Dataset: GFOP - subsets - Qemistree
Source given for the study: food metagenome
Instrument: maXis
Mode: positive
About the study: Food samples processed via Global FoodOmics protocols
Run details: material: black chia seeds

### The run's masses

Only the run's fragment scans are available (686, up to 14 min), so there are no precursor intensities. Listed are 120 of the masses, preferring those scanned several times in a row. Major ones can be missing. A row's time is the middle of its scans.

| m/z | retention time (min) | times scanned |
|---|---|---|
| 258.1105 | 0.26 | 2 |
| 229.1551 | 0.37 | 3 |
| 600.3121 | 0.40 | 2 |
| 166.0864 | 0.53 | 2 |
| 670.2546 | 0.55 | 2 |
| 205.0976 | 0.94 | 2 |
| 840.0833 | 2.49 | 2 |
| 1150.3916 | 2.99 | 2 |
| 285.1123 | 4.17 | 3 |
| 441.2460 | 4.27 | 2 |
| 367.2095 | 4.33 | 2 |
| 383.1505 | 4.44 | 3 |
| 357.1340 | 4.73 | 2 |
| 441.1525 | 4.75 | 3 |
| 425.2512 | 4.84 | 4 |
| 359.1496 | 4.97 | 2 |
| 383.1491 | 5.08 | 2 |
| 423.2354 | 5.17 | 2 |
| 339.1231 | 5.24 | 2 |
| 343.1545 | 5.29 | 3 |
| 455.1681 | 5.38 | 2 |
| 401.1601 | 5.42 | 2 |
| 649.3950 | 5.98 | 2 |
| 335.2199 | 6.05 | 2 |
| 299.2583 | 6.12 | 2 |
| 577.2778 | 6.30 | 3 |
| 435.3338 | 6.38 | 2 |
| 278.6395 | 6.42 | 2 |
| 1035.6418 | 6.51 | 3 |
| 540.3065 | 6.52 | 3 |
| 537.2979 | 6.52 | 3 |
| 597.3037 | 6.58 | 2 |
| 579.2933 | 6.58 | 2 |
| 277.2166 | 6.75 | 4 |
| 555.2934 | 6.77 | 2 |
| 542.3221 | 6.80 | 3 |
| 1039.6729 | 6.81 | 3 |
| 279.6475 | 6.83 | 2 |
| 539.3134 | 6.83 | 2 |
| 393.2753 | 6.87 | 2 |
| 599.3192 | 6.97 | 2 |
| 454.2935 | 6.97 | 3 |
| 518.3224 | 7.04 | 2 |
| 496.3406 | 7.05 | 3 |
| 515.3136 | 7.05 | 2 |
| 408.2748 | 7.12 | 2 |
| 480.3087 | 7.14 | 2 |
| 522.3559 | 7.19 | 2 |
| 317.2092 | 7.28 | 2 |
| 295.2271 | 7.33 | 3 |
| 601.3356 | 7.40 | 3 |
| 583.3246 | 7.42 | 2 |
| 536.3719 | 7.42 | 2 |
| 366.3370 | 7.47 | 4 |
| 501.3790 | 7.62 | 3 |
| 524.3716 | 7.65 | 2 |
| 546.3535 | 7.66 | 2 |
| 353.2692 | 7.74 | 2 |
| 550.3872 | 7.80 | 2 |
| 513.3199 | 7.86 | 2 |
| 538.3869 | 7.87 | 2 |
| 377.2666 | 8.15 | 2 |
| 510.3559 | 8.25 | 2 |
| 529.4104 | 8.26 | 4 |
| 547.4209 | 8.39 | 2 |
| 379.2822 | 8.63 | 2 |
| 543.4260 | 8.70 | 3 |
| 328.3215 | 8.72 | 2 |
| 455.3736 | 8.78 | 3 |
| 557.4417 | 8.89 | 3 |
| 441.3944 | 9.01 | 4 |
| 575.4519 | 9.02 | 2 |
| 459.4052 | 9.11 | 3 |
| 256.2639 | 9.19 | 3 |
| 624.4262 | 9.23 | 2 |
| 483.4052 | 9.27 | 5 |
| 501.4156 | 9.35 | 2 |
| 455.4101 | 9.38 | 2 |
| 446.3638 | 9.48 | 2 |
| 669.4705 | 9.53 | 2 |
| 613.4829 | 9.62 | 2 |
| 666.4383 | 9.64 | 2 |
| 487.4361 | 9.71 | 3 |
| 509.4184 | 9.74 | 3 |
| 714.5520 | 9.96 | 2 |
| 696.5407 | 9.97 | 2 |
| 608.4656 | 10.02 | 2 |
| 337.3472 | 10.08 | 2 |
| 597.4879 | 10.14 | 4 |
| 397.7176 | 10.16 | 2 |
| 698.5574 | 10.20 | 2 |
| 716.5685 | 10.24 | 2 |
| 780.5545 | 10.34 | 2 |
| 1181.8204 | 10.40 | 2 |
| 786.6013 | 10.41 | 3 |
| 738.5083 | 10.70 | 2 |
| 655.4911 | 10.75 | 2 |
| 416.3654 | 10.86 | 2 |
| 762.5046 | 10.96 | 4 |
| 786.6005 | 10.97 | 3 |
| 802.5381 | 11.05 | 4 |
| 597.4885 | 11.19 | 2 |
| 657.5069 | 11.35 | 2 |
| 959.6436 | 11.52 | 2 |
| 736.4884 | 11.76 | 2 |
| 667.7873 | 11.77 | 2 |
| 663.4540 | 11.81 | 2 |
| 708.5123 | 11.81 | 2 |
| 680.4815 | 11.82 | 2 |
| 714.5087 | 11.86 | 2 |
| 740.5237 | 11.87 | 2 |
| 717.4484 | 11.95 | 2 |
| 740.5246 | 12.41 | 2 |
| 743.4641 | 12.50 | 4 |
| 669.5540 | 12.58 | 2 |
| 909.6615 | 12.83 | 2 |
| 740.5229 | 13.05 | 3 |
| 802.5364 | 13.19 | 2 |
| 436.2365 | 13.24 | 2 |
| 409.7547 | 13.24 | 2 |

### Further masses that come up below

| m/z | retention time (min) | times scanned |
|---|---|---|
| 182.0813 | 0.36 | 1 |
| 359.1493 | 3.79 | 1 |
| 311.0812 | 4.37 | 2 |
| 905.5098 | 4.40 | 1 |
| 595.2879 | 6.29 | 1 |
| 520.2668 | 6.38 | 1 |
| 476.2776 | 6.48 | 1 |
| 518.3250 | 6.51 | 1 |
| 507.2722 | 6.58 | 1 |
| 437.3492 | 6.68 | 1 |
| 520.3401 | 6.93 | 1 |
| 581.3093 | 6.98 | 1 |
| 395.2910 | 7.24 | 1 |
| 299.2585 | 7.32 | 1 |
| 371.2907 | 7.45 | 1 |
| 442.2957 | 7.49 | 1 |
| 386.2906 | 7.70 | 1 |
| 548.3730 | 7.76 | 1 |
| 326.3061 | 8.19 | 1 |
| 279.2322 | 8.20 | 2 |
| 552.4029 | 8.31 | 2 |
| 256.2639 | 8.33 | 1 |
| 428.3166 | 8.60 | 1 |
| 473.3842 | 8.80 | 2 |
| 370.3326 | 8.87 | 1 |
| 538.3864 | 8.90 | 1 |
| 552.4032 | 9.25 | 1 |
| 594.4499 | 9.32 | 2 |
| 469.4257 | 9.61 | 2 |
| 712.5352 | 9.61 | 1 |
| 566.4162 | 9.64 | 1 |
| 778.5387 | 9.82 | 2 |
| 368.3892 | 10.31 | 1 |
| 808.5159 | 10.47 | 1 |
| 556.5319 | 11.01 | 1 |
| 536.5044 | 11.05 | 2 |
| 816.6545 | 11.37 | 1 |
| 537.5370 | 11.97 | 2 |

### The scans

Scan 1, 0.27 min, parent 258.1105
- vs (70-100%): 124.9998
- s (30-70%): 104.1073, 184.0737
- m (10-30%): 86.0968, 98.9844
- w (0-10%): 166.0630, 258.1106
[M+H]+, C8H20NO6P, C[N+](C)(C)CCOP(=O)([O-])OCC(O)CO, Glycero-3-phosphocholine [level 2]. Class: Lipids and lipid-like molecules / Glycerophospholipids.
Fragment ions: 86.0968 C5H12N+; 98.9844 H4O4P+; 104.1073 C5H14NO+ choline; 124.9998 C2H6O4P+; 166.0630 C5H13NO3P+ (*P(=O)([O-])OCC[N+](C)(C)C); 184.0737 C5H15NO4P+ phosphocholine head group; 258.1106 C8H21NO6P+ precursor

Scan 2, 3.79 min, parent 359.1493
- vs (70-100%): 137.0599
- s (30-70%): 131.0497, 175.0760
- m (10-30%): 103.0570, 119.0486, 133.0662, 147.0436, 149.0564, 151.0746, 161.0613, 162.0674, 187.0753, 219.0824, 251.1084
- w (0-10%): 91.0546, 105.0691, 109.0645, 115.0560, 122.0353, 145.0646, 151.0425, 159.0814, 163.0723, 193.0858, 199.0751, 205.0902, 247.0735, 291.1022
Tentatively COc1cc(C(O)C(CO)Oc2ccc(C=CCO)cc2OC)ccc1O (C20H24O7, [M+H-H2O]+).
Fragment ions: 91.0546 C7H7+; 105.0691 C8H9+; 109.0645 C7H9O+; 119.0486 C8H7O+; 131.0497 C9H7O+; 137.0599 C8H9O2+; 145.0646 C10H9O+; 147.0436 C9H7O2+; 151.0746 C9H11O2+; 159.0814 C11H11O+; 175.0760 C11H11O2+; 187.0753 C12H11O2+; 193.0858 C11H13O3+; 199.0751 C13H11O2+; 291.1022 C19H15O3+
Candidates for C20H24O7 [M+H-H2O]+, with the chance of each: COc1cc(C(O)C(CO)Oc2ccc(C=CCO)cc2OC)ccc1O: 0.57; something else: 0.43

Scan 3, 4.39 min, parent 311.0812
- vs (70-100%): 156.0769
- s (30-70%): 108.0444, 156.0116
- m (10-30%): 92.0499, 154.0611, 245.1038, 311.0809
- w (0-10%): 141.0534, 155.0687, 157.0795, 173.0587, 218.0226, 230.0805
Likely Sulfadimethoxine, COc1cc(NS(=O)(=O)c2ccc(N)cc2)nc(OC)n1 (C12H14N4O4S, [M+H]+). Likely class: Benzene and substituted derivatives.
Fragment ions: 92.0499 C6H6N+ (*c1ccc(N)cc1); 108.0444 C6H6NO+; 154.0611 C6H8N3O2+ (*Nc1cc(OC)nc(OC)n1); 156.0116 C6H6NO2S+ (*S(=O)(=O)c1ccc(N)cc1); 156.0769 C6H10N3O2+ (*Nc1cc(OC)nc(OC)n1); 218.0226 C6H8N3O4S+ (*S(=O)(=O)Nc1cc(OC)nc(OC)n1); 245.1038 C12H13N4O2+ loss of H2O2S; 311.0809 C12H15N4O4S+ precursor
Candidates for C12H14N4O4S [M+H]+, with the chance of each: Sulfadimethoxine, COc1cc(NS(=O)(=O)c2ccc(N)cc2)nc(OC)n1: 0.79; sulphamoprine, COc1cc(OC)nc(NS(=O)(=O)c2ccc(N)cc2)n1: 0.09; Sulfadoxine, COc1ncnc(NS(=O)(=O)c2ccc(N)cc2)c1OC: 0.05; something else: 0.07

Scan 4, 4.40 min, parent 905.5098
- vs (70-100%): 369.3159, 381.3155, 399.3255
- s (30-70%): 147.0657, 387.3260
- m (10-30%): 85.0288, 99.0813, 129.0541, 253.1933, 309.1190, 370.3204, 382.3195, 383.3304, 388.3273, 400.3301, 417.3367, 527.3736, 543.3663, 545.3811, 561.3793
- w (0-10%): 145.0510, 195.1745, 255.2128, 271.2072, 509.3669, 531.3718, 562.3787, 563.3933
[M+H]+ of C45H76O18; a weak lead is Alliosterol 1-(4''-galactosylrhamnoside) 16-galactoside, CC(C)CCC(O)C(C)C1C(OC2OC(CO)C(O)C(O)C2O)CC2C3CC=C4CC(O)CC(OC5OC(C)C(OC6OC(CO)C(O)C(O)C6O)C(O)C5O)C4(C)C3CCC21C or something close to it. Likely class: Steroids and steroid derivatives.
Fragment ions: 85.0288 C4H5O2+; 99.0813 C6H11O+; 129.0541 C6H9O3+; 147.0657 C6H11O4+; 195.1745 C13H23O+; 309.1190 C12H21O9+; 369.3159 C26H41O+; 381.3155 C27H41O+; 383.3304 C27H43O+; 387.3260 C26H43O2+; 399.3255 C27H43O2+; 417.3367 C27H45O3+; 527.3736 C33H51O5+; 561.3793 C33H53O7+; 563.3933 C33H55O7+

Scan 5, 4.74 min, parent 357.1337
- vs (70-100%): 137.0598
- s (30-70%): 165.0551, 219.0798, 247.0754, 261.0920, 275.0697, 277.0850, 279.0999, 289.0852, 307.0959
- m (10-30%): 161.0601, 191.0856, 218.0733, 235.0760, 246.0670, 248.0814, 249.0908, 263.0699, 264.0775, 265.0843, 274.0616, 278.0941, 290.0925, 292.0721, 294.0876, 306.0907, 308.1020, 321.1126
[M+H]+ of C20H20O6; a weak lead is Balanophonin, COc1cc(C2Oc3c(OC)cc(C=CC=O)cc3C2CO)ccc1O or something close to it.
Fragment ions: 137.0598 C8H9O2+; 161.0601 C10H9O2+; 165.0551 C9H9O3+; 191.0856 C15H11+; 218.0733 C16H10O+•; 219.0798 C16H11O+; 235.0760 C16H11O2+; 246.0670 C17H10O2+•; 247.0754 C17H11O2+; 249.0908 C17H13O2+; 261.0920 C18H13O2+; 263.0699 C17H11O3+; 264.0775 C17H12O3+•; 275.0697 C18H11O3+; 278.0941 C18H14O3+•; 289.0852 C19H13O3+; 307.0959 C19H15O4+; 321.1126 C20H17O4+ loss of 2 H2O
Candidates for C20H20O6 [M+H]+, with the chance of each: Balanophonin, COc1cc(C2Oc3c(OC)cc(C=CC=O)cc3C2CO)ccc1O: 0.41; COc1cc2c(cc1O)-c1c(OC)cc(C=CC=O)cc1C(CO)C2O: 0.04; something else: 0.55

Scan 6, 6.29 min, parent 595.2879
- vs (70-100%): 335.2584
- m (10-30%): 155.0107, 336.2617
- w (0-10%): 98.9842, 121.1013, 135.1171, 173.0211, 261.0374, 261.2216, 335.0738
Likely the lipid LPI 18:3 (C27H47O12P, [M+H]+).
Fragment ions: 98.9842 H4O4P+; 121.1013 C9H13+; 135.1171 C10H15+; 155.0107 C3H8O5P+; 173.0211 C3H10O6P+; 261.0374 C6H14O9P+; 261.2216 C18H29O+; 335.0738 C9H20O11P+; 335.2584 C21H35O3+

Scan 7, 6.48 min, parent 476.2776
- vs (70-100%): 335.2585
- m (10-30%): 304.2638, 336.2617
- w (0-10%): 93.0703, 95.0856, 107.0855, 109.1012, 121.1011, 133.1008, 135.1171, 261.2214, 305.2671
Lipid: LPE 18:3 (C23H42NO7P, [M+H]+).
Fragment ions: 93.0703 C7H9+; 95.0856 C7H11+; 107.0855 C8H11+; 109.1012 C8H13+; 121.1011 C9H13+; 133.1008 C10H13+; 135.1171 C10H15+; 261.2214 C18H29O+; 304.2638 C20H34NO+; 335.2585 C21H35O3+

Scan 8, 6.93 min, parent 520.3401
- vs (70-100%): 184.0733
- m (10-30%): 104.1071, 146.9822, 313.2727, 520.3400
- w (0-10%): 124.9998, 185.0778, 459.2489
A weak lead: LPC 18:2, C26H50NO7P, [M+H]+.
Fragment ions: 104.1071 C5H14NO+; 124.9998 C2H6O4P+; 184.0733 C5H15NO4P+; 520.3400 C26H51NO7P+ precursor

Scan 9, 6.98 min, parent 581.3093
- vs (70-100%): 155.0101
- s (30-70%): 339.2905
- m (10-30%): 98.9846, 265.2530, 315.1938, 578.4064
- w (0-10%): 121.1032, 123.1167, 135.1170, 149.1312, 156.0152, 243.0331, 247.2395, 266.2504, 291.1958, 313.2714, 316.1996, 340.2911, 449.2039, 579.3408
A weak lead: LPI 18:1, C27H51O12P, [M+H-H2O]+. This scan alone may not settle the call.
Fragment ions: 98.9846 H4O4P+; 123.1167 C9H15+; 135.1170 C10H15+; 155.0101 C3H8O5P+; 265.2530 C18H33O+; 291.1958 C18H27O3+; 315.1938 C13H32O6P+; 339.2905 C21H39O3+

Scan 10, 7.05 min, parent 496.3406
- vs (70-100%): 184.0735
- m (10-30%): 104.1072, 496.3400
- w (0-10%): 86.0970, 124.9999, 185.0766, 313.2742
[M+H]+ of LPC 16:0, C24H50NO7P (rule-based lipid annotation).
Fragment ions: 86.0970 C5H12N+; 104.1072 C5H14NO+; 124.9999 C2H6O4P+; 184.0735 C5H15NO4P+; 313.2742 C19H37O3+; 496.3400 C24H51NO7P+ precursor

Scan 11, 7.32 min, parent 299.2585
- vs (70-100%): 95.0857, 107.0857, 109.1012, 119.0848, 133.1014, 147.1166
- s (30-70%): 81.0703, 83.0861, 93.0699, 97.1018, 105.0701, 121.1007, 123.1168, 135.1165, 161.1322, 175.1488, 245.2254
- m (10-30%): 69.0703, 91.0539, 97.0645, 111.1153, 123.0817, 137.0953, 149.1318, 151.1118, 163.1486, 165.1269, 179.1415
A weak lead: FA 18:1;O, C18H34O3, [M+H]+.
Fragment ions: 69.0703 C5H9+; 81.0703 C6H9+; 83.0861 C6H11+; 91.0539 C7H7+; 93.0699 C7H9+; 95.0857 C7H11+; 97.0645 C6H9O+; 97.1018 C7H13+; 105.0701 C8H9+; 107.0857 C8H11+; 109.1012 C8H13+; 119.0848 C9H11+; 121.1007 C9H13+; 123.1168 C9H15+; 133.1014 C10H13+; 135.1165 C10H15+; 147.1166 C11H15+; 149.1318 C11H17+; 151.1118 C10H15O+; 161.1322 C12H17+; 163.1486 C12H19+

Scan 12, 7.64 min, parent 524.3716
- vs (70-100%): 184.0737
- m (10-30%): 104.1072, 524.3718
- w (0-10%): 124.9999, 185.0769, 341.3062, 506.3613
Lipid: LPC 18:0 (C26H54NO7P, [M+H]+).
Fragment ions: 104.1072 C5H14NO+; 124.9999 C2H6O4P+; 184.0737 C5H15NO4P+; 341.3062 C21H41O3+; 506.3613 C26H53NO6P+ loss of H2O; 524.3718 C26H55NO7P+ precursor

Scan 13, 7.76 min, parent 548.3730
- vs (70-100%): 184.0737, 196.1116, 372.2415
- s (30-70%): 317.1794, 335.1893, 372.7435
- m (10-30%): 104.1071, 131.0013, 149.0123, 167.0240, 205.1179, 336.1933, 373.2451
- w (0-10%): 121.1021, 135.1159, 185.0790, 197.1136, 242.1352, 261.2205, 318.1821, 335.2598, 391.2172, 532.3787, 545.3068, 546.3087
Fragments are those of a lysophosphatidylcholine. Mass fits LPC 20:2, C28H54NO7P, as [M+H]+. Double-bond position and branching are not determined.
Fragment ions: 104.1071 C5H14NO+; 121.1021 C9H13+; 184.0737 C5H15NO4P+; 196.1116 C14H14N+

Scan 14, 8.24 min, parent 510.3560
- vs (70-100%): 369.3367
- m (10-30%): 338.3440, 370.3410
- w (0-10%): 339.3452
Lipid: LPE 20:0 (C25H52NO7P, [M+H]+). The spectrum gives chain length, not branching or attachment site.
Fragment ions: 369.3367 C23H45O3+

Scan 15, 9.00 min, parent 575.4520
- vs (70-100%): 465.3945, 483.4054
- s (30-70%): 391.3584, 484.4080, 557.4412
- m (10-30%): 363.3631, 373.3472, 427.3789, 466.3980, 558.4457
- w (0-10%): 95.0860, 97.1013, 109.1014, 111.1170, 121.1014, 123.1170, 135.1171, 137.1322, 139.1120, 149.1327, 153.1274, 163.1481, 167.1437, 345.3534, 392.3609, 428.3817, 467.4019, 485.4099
[M+H]+ of C32H62O8; a weak lead is bis[(2S)-2,3-dihydroxypropyl] hexacosanedioate, O=C(CCCCCCCCCCCCCCCCCCCCCCCCC(=O)OCC(O)CO)OCC(O)CO or something close to it. Likely class: Glycerolipids.
Fragment ions: 95.0860 C7H11+; 97.1013 C7H13+; 109.1014 C8H13+; 111.1170 C8H15+; 121.1014 C9H13+; 123.1170 C9H15+; 135.1171 C10H15+; 137.1322 C10H17+; 139.1120 C9H15O+; 149.1327 C11H17+; 153.1274 C10H17O+; 163.1481 C12H19+; 167.1437 C11H19O+; 363.3631 C25H47O+; 427.3789 C26H51O4+; 465.3945 C29H53O4+; 483.4054 C29H55O5+ loss of C3H8O3; 557.4412 C32H61O7+ loss of H2O

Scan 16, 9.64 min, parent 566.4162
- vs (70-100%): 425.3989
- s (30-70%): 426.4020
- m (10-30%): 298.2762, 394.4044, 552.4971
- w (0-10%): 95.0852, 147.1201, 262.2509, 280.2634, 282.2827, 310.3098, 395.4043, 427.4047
Lipid: LPE 24:0 (C29H60NO7P, [M+H]+).
Fragment ions: 95.0852 C7H11+; 280.2634 C18H34NO+; 310.3098 C20H40NO+; 394.4044 C26H52NO+; 425.3989 C27H53O3+

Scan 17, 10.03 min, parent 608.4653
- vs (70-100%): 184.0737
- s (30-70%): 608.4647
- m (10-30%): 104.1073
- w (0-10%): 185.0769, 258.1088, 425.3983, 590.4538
Lipid: LPC 24:0 (C32H66NO7P, [M+H]+). Branching and the place of the chain on the backbone are not determined.
Fragment ions: 104.1073 C5H14NO+; 184.0737 C5H15NO4P+; 425.3983 C27H53O3+; 590.4538 C32H65NO6P+ loss of H2O; 608.4647 C32H67NO7P+ precursor

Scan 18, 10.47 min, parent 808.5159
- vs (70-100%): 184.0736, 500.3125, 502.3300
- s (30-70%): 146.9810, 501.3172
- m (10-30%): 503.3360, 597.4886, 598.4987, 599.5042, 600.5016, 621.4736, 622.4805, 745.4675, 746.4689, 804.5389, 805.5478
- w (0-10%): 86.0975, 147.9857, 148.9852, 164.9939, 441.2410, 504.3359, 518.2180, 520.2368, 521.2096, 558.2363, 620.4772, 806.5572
A weak lead: PC 36:7;O2, C44H74NO10P, [M+H]+.
Fragment ions: 146.9810 C3HNO6+•; 184.0736 C5H15NO4P+; 441.2410 C23H38O6P+; 500.3125 C26H47NO6P+; 502.3300 C26H49NO6P+; 597.4886 C39H65O4+; 599.5042 C39H67O4+; 600.5016 C38H66NO4+; 621.4736 C37H65O7+; 622.4805 C33H69NO7P+; 745.4675 C42H68NO8P+•

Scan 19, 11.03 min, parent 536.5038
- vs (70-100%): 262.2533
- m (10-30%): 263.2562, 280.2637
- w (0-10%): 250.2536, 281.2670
A weak lead: Cer 34:2;O2, C34H65NO3, [M+H]+.
Fragment ions: 250.2536 C17H32N+; 262.2533 C18H32N+; 280.2637 C18H34NO+

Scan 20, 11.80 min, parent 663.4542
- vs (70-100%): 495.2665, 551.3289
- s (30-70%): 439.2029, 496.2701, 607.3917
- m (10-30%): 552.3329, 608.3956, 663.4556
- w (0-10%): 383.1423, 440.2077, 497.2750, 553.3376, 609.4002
Putatively Tris(2,4-di-tert-butylphenyl)phosphate (C42H63O4P, [M+H]+): CC(C)(C)c1ccc(OP(=O)(Oc2ccc(C(C)(C)C)cc2C(C)(C)C)Oc2ccc(C(C)(C)C)cc2C(C)(C)C)c(C(C)(C)C)c1 Regioisomers cannot be ruled out by MS2. Class: Organic acids and derivatives > Organic phosphoric acids and derivatives.
Fragment ions: 383.1423 C22H24O4P+; 439.2029 C26H32O4P+; 495.2665 C30H40O4P+; 551.3289 C34H48O4P+; 607.3917 C38H56O4P+ loss of C4H8; 663.4556 C42H64O4P+ precursor

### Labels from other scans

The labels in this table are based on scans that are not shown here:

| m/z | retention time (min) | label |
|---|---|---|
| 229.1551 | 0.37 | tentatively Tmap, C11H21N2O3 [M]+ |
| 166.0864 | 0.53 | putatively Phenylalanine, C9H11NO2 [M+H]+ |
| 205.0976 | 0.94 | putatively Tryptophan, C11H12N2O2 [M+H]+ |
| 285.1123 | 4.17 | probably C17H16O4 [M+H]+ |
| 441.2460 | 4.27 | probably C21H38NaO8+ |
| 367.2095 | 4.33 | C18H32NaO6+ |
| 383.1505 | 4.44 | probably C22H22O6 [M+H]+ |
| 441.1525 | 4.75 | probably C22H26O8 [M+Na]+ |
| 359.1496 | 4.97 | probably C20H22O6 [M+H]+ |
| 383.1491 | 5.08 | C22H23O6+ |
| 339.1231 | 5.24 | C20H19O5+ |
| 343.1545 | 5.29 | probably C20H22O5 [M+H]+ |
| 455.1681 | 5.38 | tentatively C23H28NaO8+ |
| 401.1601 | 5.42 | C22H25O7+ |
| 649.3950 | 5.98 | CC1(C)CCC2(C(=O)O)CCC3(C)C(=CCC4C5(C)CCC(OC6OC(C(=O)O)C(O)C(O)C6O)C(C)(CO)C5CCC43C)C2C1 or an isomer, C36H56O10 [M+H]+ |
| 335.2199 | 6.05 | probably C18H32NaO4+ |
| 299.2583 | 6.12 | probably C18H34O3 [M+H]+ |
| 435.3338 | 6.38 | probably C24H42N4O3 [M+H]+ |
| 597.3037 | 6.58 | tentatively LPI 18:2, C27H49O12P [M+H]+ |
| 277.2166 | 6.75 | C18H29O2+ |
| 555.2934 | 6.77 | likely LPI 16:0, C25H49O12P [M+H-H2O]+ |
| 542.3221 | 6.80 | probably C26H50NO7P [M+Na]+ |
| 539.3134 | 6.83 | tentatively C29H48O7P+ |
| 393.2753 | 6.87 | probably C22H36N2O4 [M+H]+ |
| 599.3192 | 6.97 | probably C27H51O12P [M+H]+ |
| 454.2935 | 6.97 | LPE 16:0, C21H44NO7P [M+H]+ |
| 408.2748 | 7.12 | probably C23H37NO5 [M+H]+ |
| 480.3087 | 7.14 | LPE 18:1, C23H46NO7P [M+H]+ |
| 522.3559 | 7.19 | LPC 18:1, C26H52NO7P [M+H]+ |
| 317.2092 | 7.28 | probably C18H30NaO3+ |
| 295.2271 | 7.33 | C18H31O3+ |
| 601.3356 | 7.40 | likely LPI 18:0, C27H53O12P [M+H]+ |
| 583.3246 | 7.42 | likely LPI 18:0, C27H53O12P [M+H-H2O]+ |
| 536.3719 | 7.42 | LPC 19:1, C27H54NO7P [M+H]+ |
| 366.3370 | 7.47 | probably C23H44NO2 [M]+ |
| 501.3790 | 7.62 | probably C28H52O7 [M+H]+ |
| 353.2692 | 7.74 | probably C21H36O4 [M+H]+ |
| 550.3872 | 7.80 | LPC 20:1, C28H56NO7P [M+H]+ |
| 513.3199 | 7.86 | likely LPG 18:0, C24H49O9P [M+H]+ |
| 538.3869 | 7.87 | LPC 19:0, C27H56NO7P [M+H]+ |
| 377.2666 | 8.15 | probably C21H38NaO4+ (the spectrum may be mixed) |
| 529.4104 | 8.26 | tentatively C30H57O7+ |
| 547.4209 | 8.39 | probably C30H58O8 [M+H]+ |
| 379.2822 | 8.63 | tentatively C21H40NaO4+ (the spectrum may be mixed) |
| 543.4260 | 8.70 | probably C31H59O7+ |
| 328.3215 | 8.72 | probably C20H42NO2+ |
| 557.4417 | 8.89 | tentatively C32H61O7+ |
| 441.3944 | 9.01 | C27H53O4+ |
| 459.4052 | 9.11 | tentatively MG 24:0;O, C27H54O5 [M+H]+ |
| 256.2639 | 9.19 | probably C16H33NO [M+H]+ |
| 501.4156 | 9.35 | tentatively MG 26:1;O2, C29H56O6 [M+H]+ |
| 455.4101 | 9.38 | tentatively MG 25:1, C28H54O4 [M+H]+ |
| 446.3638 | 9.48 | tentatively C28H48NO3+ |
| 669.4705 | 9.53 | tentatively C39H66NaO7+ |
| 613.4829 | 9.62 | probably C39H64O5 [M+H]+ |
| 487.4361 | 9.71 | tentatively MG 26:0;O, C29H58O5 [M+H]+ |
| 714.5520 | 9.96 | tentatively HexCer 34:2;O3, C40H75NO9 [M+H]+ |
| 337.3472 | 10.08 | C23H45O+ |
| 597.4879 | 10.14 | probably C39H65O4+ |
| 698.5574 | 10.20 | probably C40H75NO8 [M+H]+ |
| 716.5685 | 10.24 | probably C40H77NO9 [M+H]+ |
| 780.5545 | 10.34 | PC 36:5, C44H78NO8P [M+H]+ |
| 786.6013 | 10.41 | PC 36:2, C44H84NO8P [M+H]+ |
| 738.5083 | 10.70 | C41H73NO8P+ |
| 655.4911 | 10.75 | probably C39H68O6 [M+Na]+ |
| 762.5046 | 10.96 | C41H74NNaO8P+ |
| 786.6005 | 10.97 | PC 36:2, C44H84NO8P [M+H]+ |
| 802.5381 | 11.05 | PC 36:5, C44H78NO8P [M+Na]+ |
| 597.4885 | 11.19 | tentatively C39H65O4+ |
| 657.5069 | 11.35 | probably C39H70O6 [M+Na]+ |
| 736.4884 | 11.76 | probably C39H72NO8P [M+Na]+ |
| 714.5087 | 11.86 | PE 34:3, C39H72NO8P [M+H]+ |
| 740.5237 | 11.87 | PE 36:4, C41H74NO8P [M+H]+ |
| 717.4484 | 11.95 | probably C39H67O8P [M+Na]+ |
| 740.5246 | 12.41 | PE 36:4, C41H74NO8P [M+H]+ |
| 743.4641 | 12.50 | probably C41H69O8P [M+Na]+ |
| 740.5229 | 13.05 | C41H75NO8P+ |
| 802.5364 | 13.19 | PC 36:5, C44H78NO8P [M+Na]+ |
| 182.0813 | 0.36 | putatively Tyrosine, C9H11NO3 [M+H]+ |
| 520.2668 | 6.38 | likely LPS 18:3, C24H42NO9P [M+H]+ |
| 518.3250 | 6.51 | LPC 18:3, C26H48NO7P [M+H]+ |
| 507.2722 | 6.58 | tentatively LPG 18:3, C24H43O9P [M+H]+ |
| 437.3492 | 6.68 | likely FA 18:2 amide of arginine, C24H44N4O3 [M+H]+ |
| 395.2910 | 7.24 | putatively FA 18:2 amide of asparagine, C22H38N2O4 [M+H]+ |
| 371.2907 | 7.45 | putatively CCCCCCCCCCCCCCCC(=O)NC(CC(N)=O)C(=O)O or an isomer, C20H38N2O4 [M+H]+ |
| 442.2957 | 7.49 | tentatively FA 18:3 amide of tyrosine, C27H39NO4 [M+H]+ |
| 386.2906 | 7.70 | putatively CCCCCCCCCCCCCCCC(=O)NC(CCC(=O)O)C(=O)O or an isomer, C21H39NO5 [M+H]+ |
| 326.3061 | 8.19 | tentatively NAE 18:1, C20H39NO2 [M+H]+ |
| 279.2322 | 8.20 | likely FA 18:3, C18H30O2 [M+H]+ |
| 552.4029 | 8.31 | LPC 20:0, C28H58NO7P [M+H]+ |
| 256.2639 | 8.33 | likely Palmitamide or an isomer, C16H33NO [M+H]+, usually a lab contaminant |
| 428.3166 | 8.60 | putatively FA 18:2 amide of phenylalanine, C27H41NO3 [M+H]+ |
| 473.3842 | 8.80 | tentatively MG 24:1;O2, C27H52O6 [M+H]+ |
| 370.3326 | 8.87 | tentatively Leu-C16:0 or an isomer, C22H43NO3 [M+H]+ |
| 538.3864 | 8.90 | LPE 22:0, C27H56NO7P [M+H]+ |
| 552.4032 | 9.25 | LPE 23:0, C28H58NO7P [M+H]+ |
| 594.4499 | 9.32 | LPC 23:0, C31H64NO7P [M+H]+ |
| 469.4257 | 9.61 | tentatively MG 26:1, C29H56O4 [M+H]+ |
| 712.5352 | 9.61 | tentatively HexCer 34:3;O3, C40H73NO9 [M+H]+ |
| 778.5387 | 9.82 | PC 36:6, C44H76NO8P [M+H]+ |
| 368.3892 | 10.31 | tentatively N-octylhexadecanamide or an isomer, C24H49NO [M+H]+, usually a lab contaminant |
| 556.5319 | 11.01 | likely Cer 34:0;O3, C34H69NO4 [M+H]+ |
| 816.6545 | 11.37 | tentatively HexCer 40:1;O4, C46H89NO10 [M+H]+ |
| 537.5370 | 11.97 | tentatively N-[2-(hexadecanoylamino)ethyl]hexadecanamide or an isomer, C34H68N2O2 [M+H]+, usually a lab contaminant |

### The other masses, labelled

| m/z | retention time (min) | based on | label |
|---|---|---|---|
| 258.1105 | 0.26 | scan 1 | putatively Glycero-3-phosphocholine, C8H20NO6P [M+H]+ |
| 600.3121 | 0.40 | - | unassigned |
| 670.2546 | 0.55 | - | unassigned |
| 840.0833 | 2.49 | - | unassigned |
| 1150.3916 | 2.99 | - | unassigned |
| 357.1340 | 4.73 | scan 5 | tentatively Balanophonin or an isomer, C20H20O6 [M+H]+ |
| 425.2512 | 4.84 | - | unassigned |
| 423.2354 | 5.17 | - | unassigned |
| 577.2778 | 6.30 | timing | probably [M+H-H2O]+ of the molecule that gives 595.2879 (likely LPI 18:3) |
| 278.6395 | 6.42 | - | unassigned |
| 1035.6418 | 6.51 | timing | probably [2M+H]+ of the molecule that gives 518.3250 (LPC 18:3) |
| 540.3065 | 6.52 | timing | probably [M+Na]+ of the molecule that gives 518.3250 (LPC 18:3) |
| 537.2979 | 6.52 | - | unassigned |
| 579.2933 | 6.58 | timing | probably [M+H-H2O]+ of the molecule that gives 597.3037 (tentatively LPI 18:2) |
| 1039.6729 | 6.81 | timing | probably [2M+H]+ of the molecule that gives 542.3221 (C26H50NO7P) |
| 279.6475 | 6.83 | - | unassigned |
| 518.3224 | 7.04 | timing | probably [M+Na]+ of the molecule that gives 496.3406 (LPC 16:0) |
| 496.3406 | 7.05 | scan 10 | LPC 16:0, C24H50NO7P [M+H]+ |
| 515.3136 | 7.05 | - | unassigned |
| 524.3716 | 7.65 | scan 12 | LPC 18:0, C26H54NO7P [M+H]+ |
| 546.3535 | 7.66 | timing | probably [M+Na]+ of the molecule that gives 524.3716 (LPC 18:0) |
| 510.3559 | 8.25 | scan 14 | LPE 20:0, C25H52NO7P [M+H]+ |
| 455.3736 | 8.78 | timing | probably [M+H-H2O]+ of the molecule that gives 473.3842 (tentatively MG 24:1;O2) |
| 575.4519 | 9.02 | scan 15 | tentatively bis[(2S)-2,3-dihydroxypropyl] hexacosanedioate or an isomer, C32H62O8 [M+H]+ |
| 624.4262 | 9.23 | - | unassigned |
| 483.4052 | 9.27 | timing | probably [M+H-H2O]+ of the molecule that gives 501.4156 (tentatively MG 26:1;O2) |
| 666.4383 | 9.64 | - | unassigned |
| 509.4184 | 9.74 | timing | probably [M+Na]+ of the molecule that gives 487.4361 (tentatively MG 26:0;O) |
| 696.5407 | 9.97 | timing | probably [M+H-H2O]+ of the molecule that gives 714.5520 (tentatively HexCer 34:2;O3) |
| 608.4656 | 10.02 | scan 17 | LPC 24:0, C32H66NO7P [M+H]+ |
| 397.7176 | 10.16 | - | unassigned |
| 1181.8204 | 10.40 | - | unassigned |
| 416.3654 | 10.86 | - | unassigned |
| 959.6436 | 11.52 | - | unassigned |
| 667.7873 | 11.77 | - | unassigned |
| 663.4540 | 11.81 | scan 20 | putatively Tris(2,4-di-tert-butylphenyl)phosphate, C42H63O4P [M+H]+, usually a lab contaminant |
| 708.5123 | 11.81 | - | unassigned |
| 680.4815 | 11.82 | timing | probably [M+NH4]+ of the molecule that gives 663.4540 (putatively Tris(2,4-di-tert-butylphenyl)phosphate), usually a lab contaminant |
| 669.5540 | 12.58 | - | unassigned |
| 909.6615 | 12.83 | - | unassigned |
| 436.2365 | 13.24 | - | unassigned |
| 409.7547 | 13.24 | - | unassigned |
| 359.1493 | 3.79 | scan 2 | tentatively COc1cc(C(O)C(CO)Oc2ccc(C=CCO)cc2OC)ccc1O, C20H24O7 [M+H-H2O]+ |
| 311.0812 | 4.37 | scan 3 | likely Sulfadimethoxine, C12H14N4O4S [M+H]+, often an added standard |
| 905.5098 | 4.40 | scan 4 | tentatively Alliosterol 1-(4''-galactosylrhamnoside) 16-galactoside or an isomer, C45H76O18 [M+H]+ |
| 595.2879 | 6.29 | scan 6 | likely LPI 18:3, C27H47O12P [M+H]+ |
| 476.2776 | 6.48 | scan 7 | LPE 18:3, C23H42NO7P [M+H]+ |
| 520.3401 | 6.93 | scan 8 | tentatively LPC 18:2, C26H50NO7P [M+H]+ |
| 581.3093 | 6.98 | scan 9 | tentatively LPI 18:1, C27H51O12P [M+H-H2O]+ |
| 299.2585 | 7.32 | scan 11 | tentatively FA 18:1;O, C18H34O3 [M+H]+ |
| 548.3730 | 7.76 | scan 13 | LPC 20:2, C28H54NO7P [M+H]+ |
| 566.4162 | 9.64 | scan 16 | LPE 24:0, C29H60NO7P [M+H]+ |
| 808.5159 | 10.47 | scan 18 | tentatively PC 36:7;O2, C44H74NO10P [M+H]+ |
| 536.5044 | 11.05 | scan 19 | tentatively Cer 34:2;O2, C34H65NO3 [M+H]+ |

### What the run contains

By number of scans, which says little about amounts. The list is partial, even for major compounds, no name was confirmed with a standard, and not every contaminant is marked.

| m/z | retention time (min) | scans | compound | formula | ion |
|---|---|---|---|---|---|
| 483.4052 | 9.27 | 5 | tentatively MG 26:1;O2 | C29H56O6 | probably [M+H-H2O]+ |
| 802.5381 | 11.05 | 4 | PC 36:5 | C44H78NO8P | [M+Na]+ |
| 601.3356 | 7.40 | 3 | likely LPI 18:0 | C27H53O12P | [M+H]+ |
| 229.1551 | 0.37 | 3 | tentatively Tmap | C11H21N2O3 | [M]+ |
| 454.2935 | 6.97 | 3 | LPE 16:0 | C21H44NO7P | [M+H]+ |
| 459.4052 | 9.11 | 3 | tentatively MG 24:0;O | C27H54O5 | [M+H]+ |
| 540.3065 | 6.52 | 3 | LPC 18:3 | C26H48NO7P | probably [M+Na]+ |
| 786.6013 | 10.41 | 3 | PC 36:2 | C44H84NO8P | [M+H]+ |
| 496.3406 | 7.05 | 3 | LPC 16:0 | C24H50NO7P | [M+H]+ |
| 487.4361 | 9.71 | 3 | tentatively MG 26:0;O | C29H58O5 | [M+H]+ |
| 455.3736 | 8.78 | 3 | tentatively MG 24:1;O2 | C27H52O6 | probably [M+H-H2O]+ |
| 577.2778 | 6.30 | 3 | likely LPI 18:3 | C27H47O12P | probably [M+H-H2O]+ |
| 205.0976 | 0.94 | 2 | putatively Tryptophan | C11H12N2O2 | [M+H]+ |
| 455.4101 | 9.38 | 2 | tentatively MG 25:1 | C28H54O4 | [M+H]+ |
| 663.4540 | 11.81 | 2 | putatively Tris(2,4-di-tert-butylphenyl)phosphate, usually a lab contaminant | C42H63O4P | [M+H]+ |
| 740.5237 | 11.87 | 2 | PE 36:4 | C41H74NO8P | [M+H]+ |
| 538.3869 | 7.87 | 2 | LPC 19:0 | C27H56NO7P | [M+H]+ |
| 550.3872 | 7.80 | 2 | LPC 20:1 | C28H56NO7P | [M+H]+ |
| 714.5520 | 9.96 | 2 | tentatively HexCer 34:2;O3 | C40H75NO9 | [M+H]+ |
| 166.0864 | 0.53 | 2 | putatively Phenylalanine | C9H11NO2 | [M+H]+ |
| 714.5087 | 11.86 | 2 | PE 34:3 | C39H72NO8P | [M+H]+ |
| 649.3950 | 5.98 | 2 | CC1(C)CCC2(C(=O)O)CCC3(C)C(=CCC4C5(C)CCC(OC6OC(C(=O)O)C(O)C(O)C6O)C(C)(CO)C5CCC43C)C2C1 or an isomer | C36H56O10 | [M+H]+ |
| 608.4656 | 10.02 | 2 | LPC 24:0 | C32H66NO7P | [M+H]+ |
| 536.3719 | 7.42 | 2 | LPC 19:1 | C27H54NO7P | [M+H]+ |
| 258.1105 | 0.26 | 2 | putatively Glycero-3-phosphocholine | C8H20NO6P | [M+H]+ |
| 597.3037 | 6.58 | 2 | tentatively LPI 18:2 | C27H49O12P | [M+H]+ |
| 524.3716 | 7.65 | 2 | LPC 18:0 | C26H54NO7P | [M+H]+ |
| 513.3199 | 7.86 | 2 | likely LPG 18:0 | C24H49O9P | [M+H]+ |
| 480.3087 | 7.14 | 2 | LPE 18:1 | C23H46NO7P | [M+H]+ |
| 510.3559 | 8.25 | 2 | LPE 20:0 | C25H52NO7P | [M+H]+ |
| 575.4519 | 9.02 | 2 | tentatively bis[(2S)-2,3-dihydroxypropyl] hexacosanedioate or an isomer | C32H62O8 | [M+H]+ |
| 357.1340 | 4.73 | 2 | tentatively Balanophonin or an isomer | C20H20O6 | [M+H]+ |
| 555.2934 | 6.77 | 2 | likely LPI 16:0 | C25H49O12P | [M+H-H2O]+ |
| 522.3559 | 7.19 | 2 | LPC 18:1 | C26H52NO7P | [M+H]+ |
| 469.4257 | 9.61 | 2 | tentatively MG 26:1 | C29H56O4 | [M+H]+ |
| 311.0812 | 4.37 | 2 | likely Sulfadimethoxine, often an added standard | C12H14N4O4S | [M+H]+ |
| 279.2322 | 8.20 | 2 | likely FA 18:3 | C18H30O2 | [M+H]+ |
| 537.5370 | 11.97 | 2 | tentatively N-[2-(hexadecanoylamino)ethyl]hexadecanamide or an isomer, usually a lab contaminant | C34H68N2O2 | [M+H]+ |
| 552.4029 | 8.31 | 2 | LPC 20:0 | C28H58NO7P | [M+H]+ |
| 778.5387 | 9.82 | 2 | PC 36:6 | C44H76NO8P | [M+H]+ |
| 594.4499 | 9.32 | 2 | LPC 23:0 | C31H64NO7P | [M+H]+ |
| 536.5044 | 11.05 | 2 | tentatively Cer 34:2;O2 | C34H65NO3 | [M+H]+ |
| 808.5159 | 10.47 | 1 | tentatively PC 36:7;O2 | C44H74NO10P | [M+H]+ |
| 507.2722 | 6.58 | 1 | tentatively LPG 18:3 | C24H43O9P | [M+H]+ |
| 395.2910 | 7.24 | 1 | putatively FA 18:2 amide of asparagine | C22H38N2O4 | [M+H]+ |
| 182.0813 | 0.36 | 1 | putatively Tyrosine | C9H11NO3 | [M+H]+ |
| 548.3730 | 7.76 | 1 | LPC 20:2 | C28H54NO7P | [M+H]+ |
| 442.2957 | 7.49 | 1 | tentatively FA 18:3 amide of tyrosine | C27H39NO4 | [M+H]+ |
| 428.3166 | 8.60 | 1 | putatively FA 18:2 amide of phenylalanine | C27H41NO3 | [M+H]+ |
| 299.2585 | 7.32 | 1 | tentatively FA 18:1;O | C18H34O3 | [M+H]+ |
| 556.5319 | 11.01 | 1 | likely Cer 34:0;O3 | C34H69NO4 | [M+H]+ |
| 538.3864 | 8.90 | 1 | LPE 22:0 | C27H56NO7P | [M+H]+ |
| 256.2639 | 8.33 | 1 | likely Palmitamide or an isomer, usually a lab contaminant | C16H33NO | [M+H]+ |
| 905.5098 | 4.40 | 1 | tentatively Alliosterol 1-(4''-galactosylrhamnoside) 16-galactoside or an isomer | C45H76O18 | [M+H]+ |
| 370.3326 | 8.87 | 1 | tentatively Leu-C16:0 or an isomer | C22H43NO3 | [M+H]+ |
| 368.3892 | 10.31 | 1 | tentatively N-octylhexadecanamide or an isomer, usually a lab contaminant | C24H49NO | [M+H]+ |
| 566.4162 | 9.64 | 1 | LPE 24:0 | C29H60NO7P | [M+H]+ |
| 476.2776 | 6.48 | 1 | LPE 18:3 | C23H42NO7P | [M+H]+ |
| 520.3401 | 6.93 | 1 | tentatively LPC 18:2 | C26H50NO7P | [M+H]+ |
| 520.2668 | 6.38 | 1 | likely LPS 18:3 | C24H42NO9P | [M+H]+ |
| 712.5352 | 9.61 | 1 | tentatively HexCer 34:3;O3 | C40H73NO9 | [M+H]+ |
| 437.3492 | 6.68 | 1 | likely FA 18:2 amide of arginine | C24H44N4O3 | [M+H]+ |
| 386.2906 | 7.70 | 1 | putatively CCCCCCCCCCCCCCCC(=O)NC(CCC(=O)O)C(=O)O or an isomer | C21H39NO5 | [M+H]+ |
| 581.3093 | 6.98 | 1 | tentatively LPI 18:1 | C27H51O12P | [M+H-H2O]+ |
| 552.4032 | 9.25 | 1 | LPE 23:0 | C28H58NO7P | [M+H]+ |
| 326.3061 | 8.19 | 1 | tentatively NAE 18:1 | C20H39NO2 | [M+H]+ |
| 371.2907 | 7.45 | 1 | putatively CCCCCCCCCCCCCCCC(=O)NC(CC(N)=O)C(=O)O or an isomer | C20H38N2O4 | [M+H]+ |
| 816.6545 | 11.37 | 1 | tentatively HexCer 40:1;O4 | C46H89NO10 | [M+H]+ |
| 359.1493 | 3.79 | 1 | tentatively COc1cc(C(O)C(CO)Oc2ccc(C=CCO)cc2OC)ccc1O | C20H24O7 | [M+H-H2O]+ |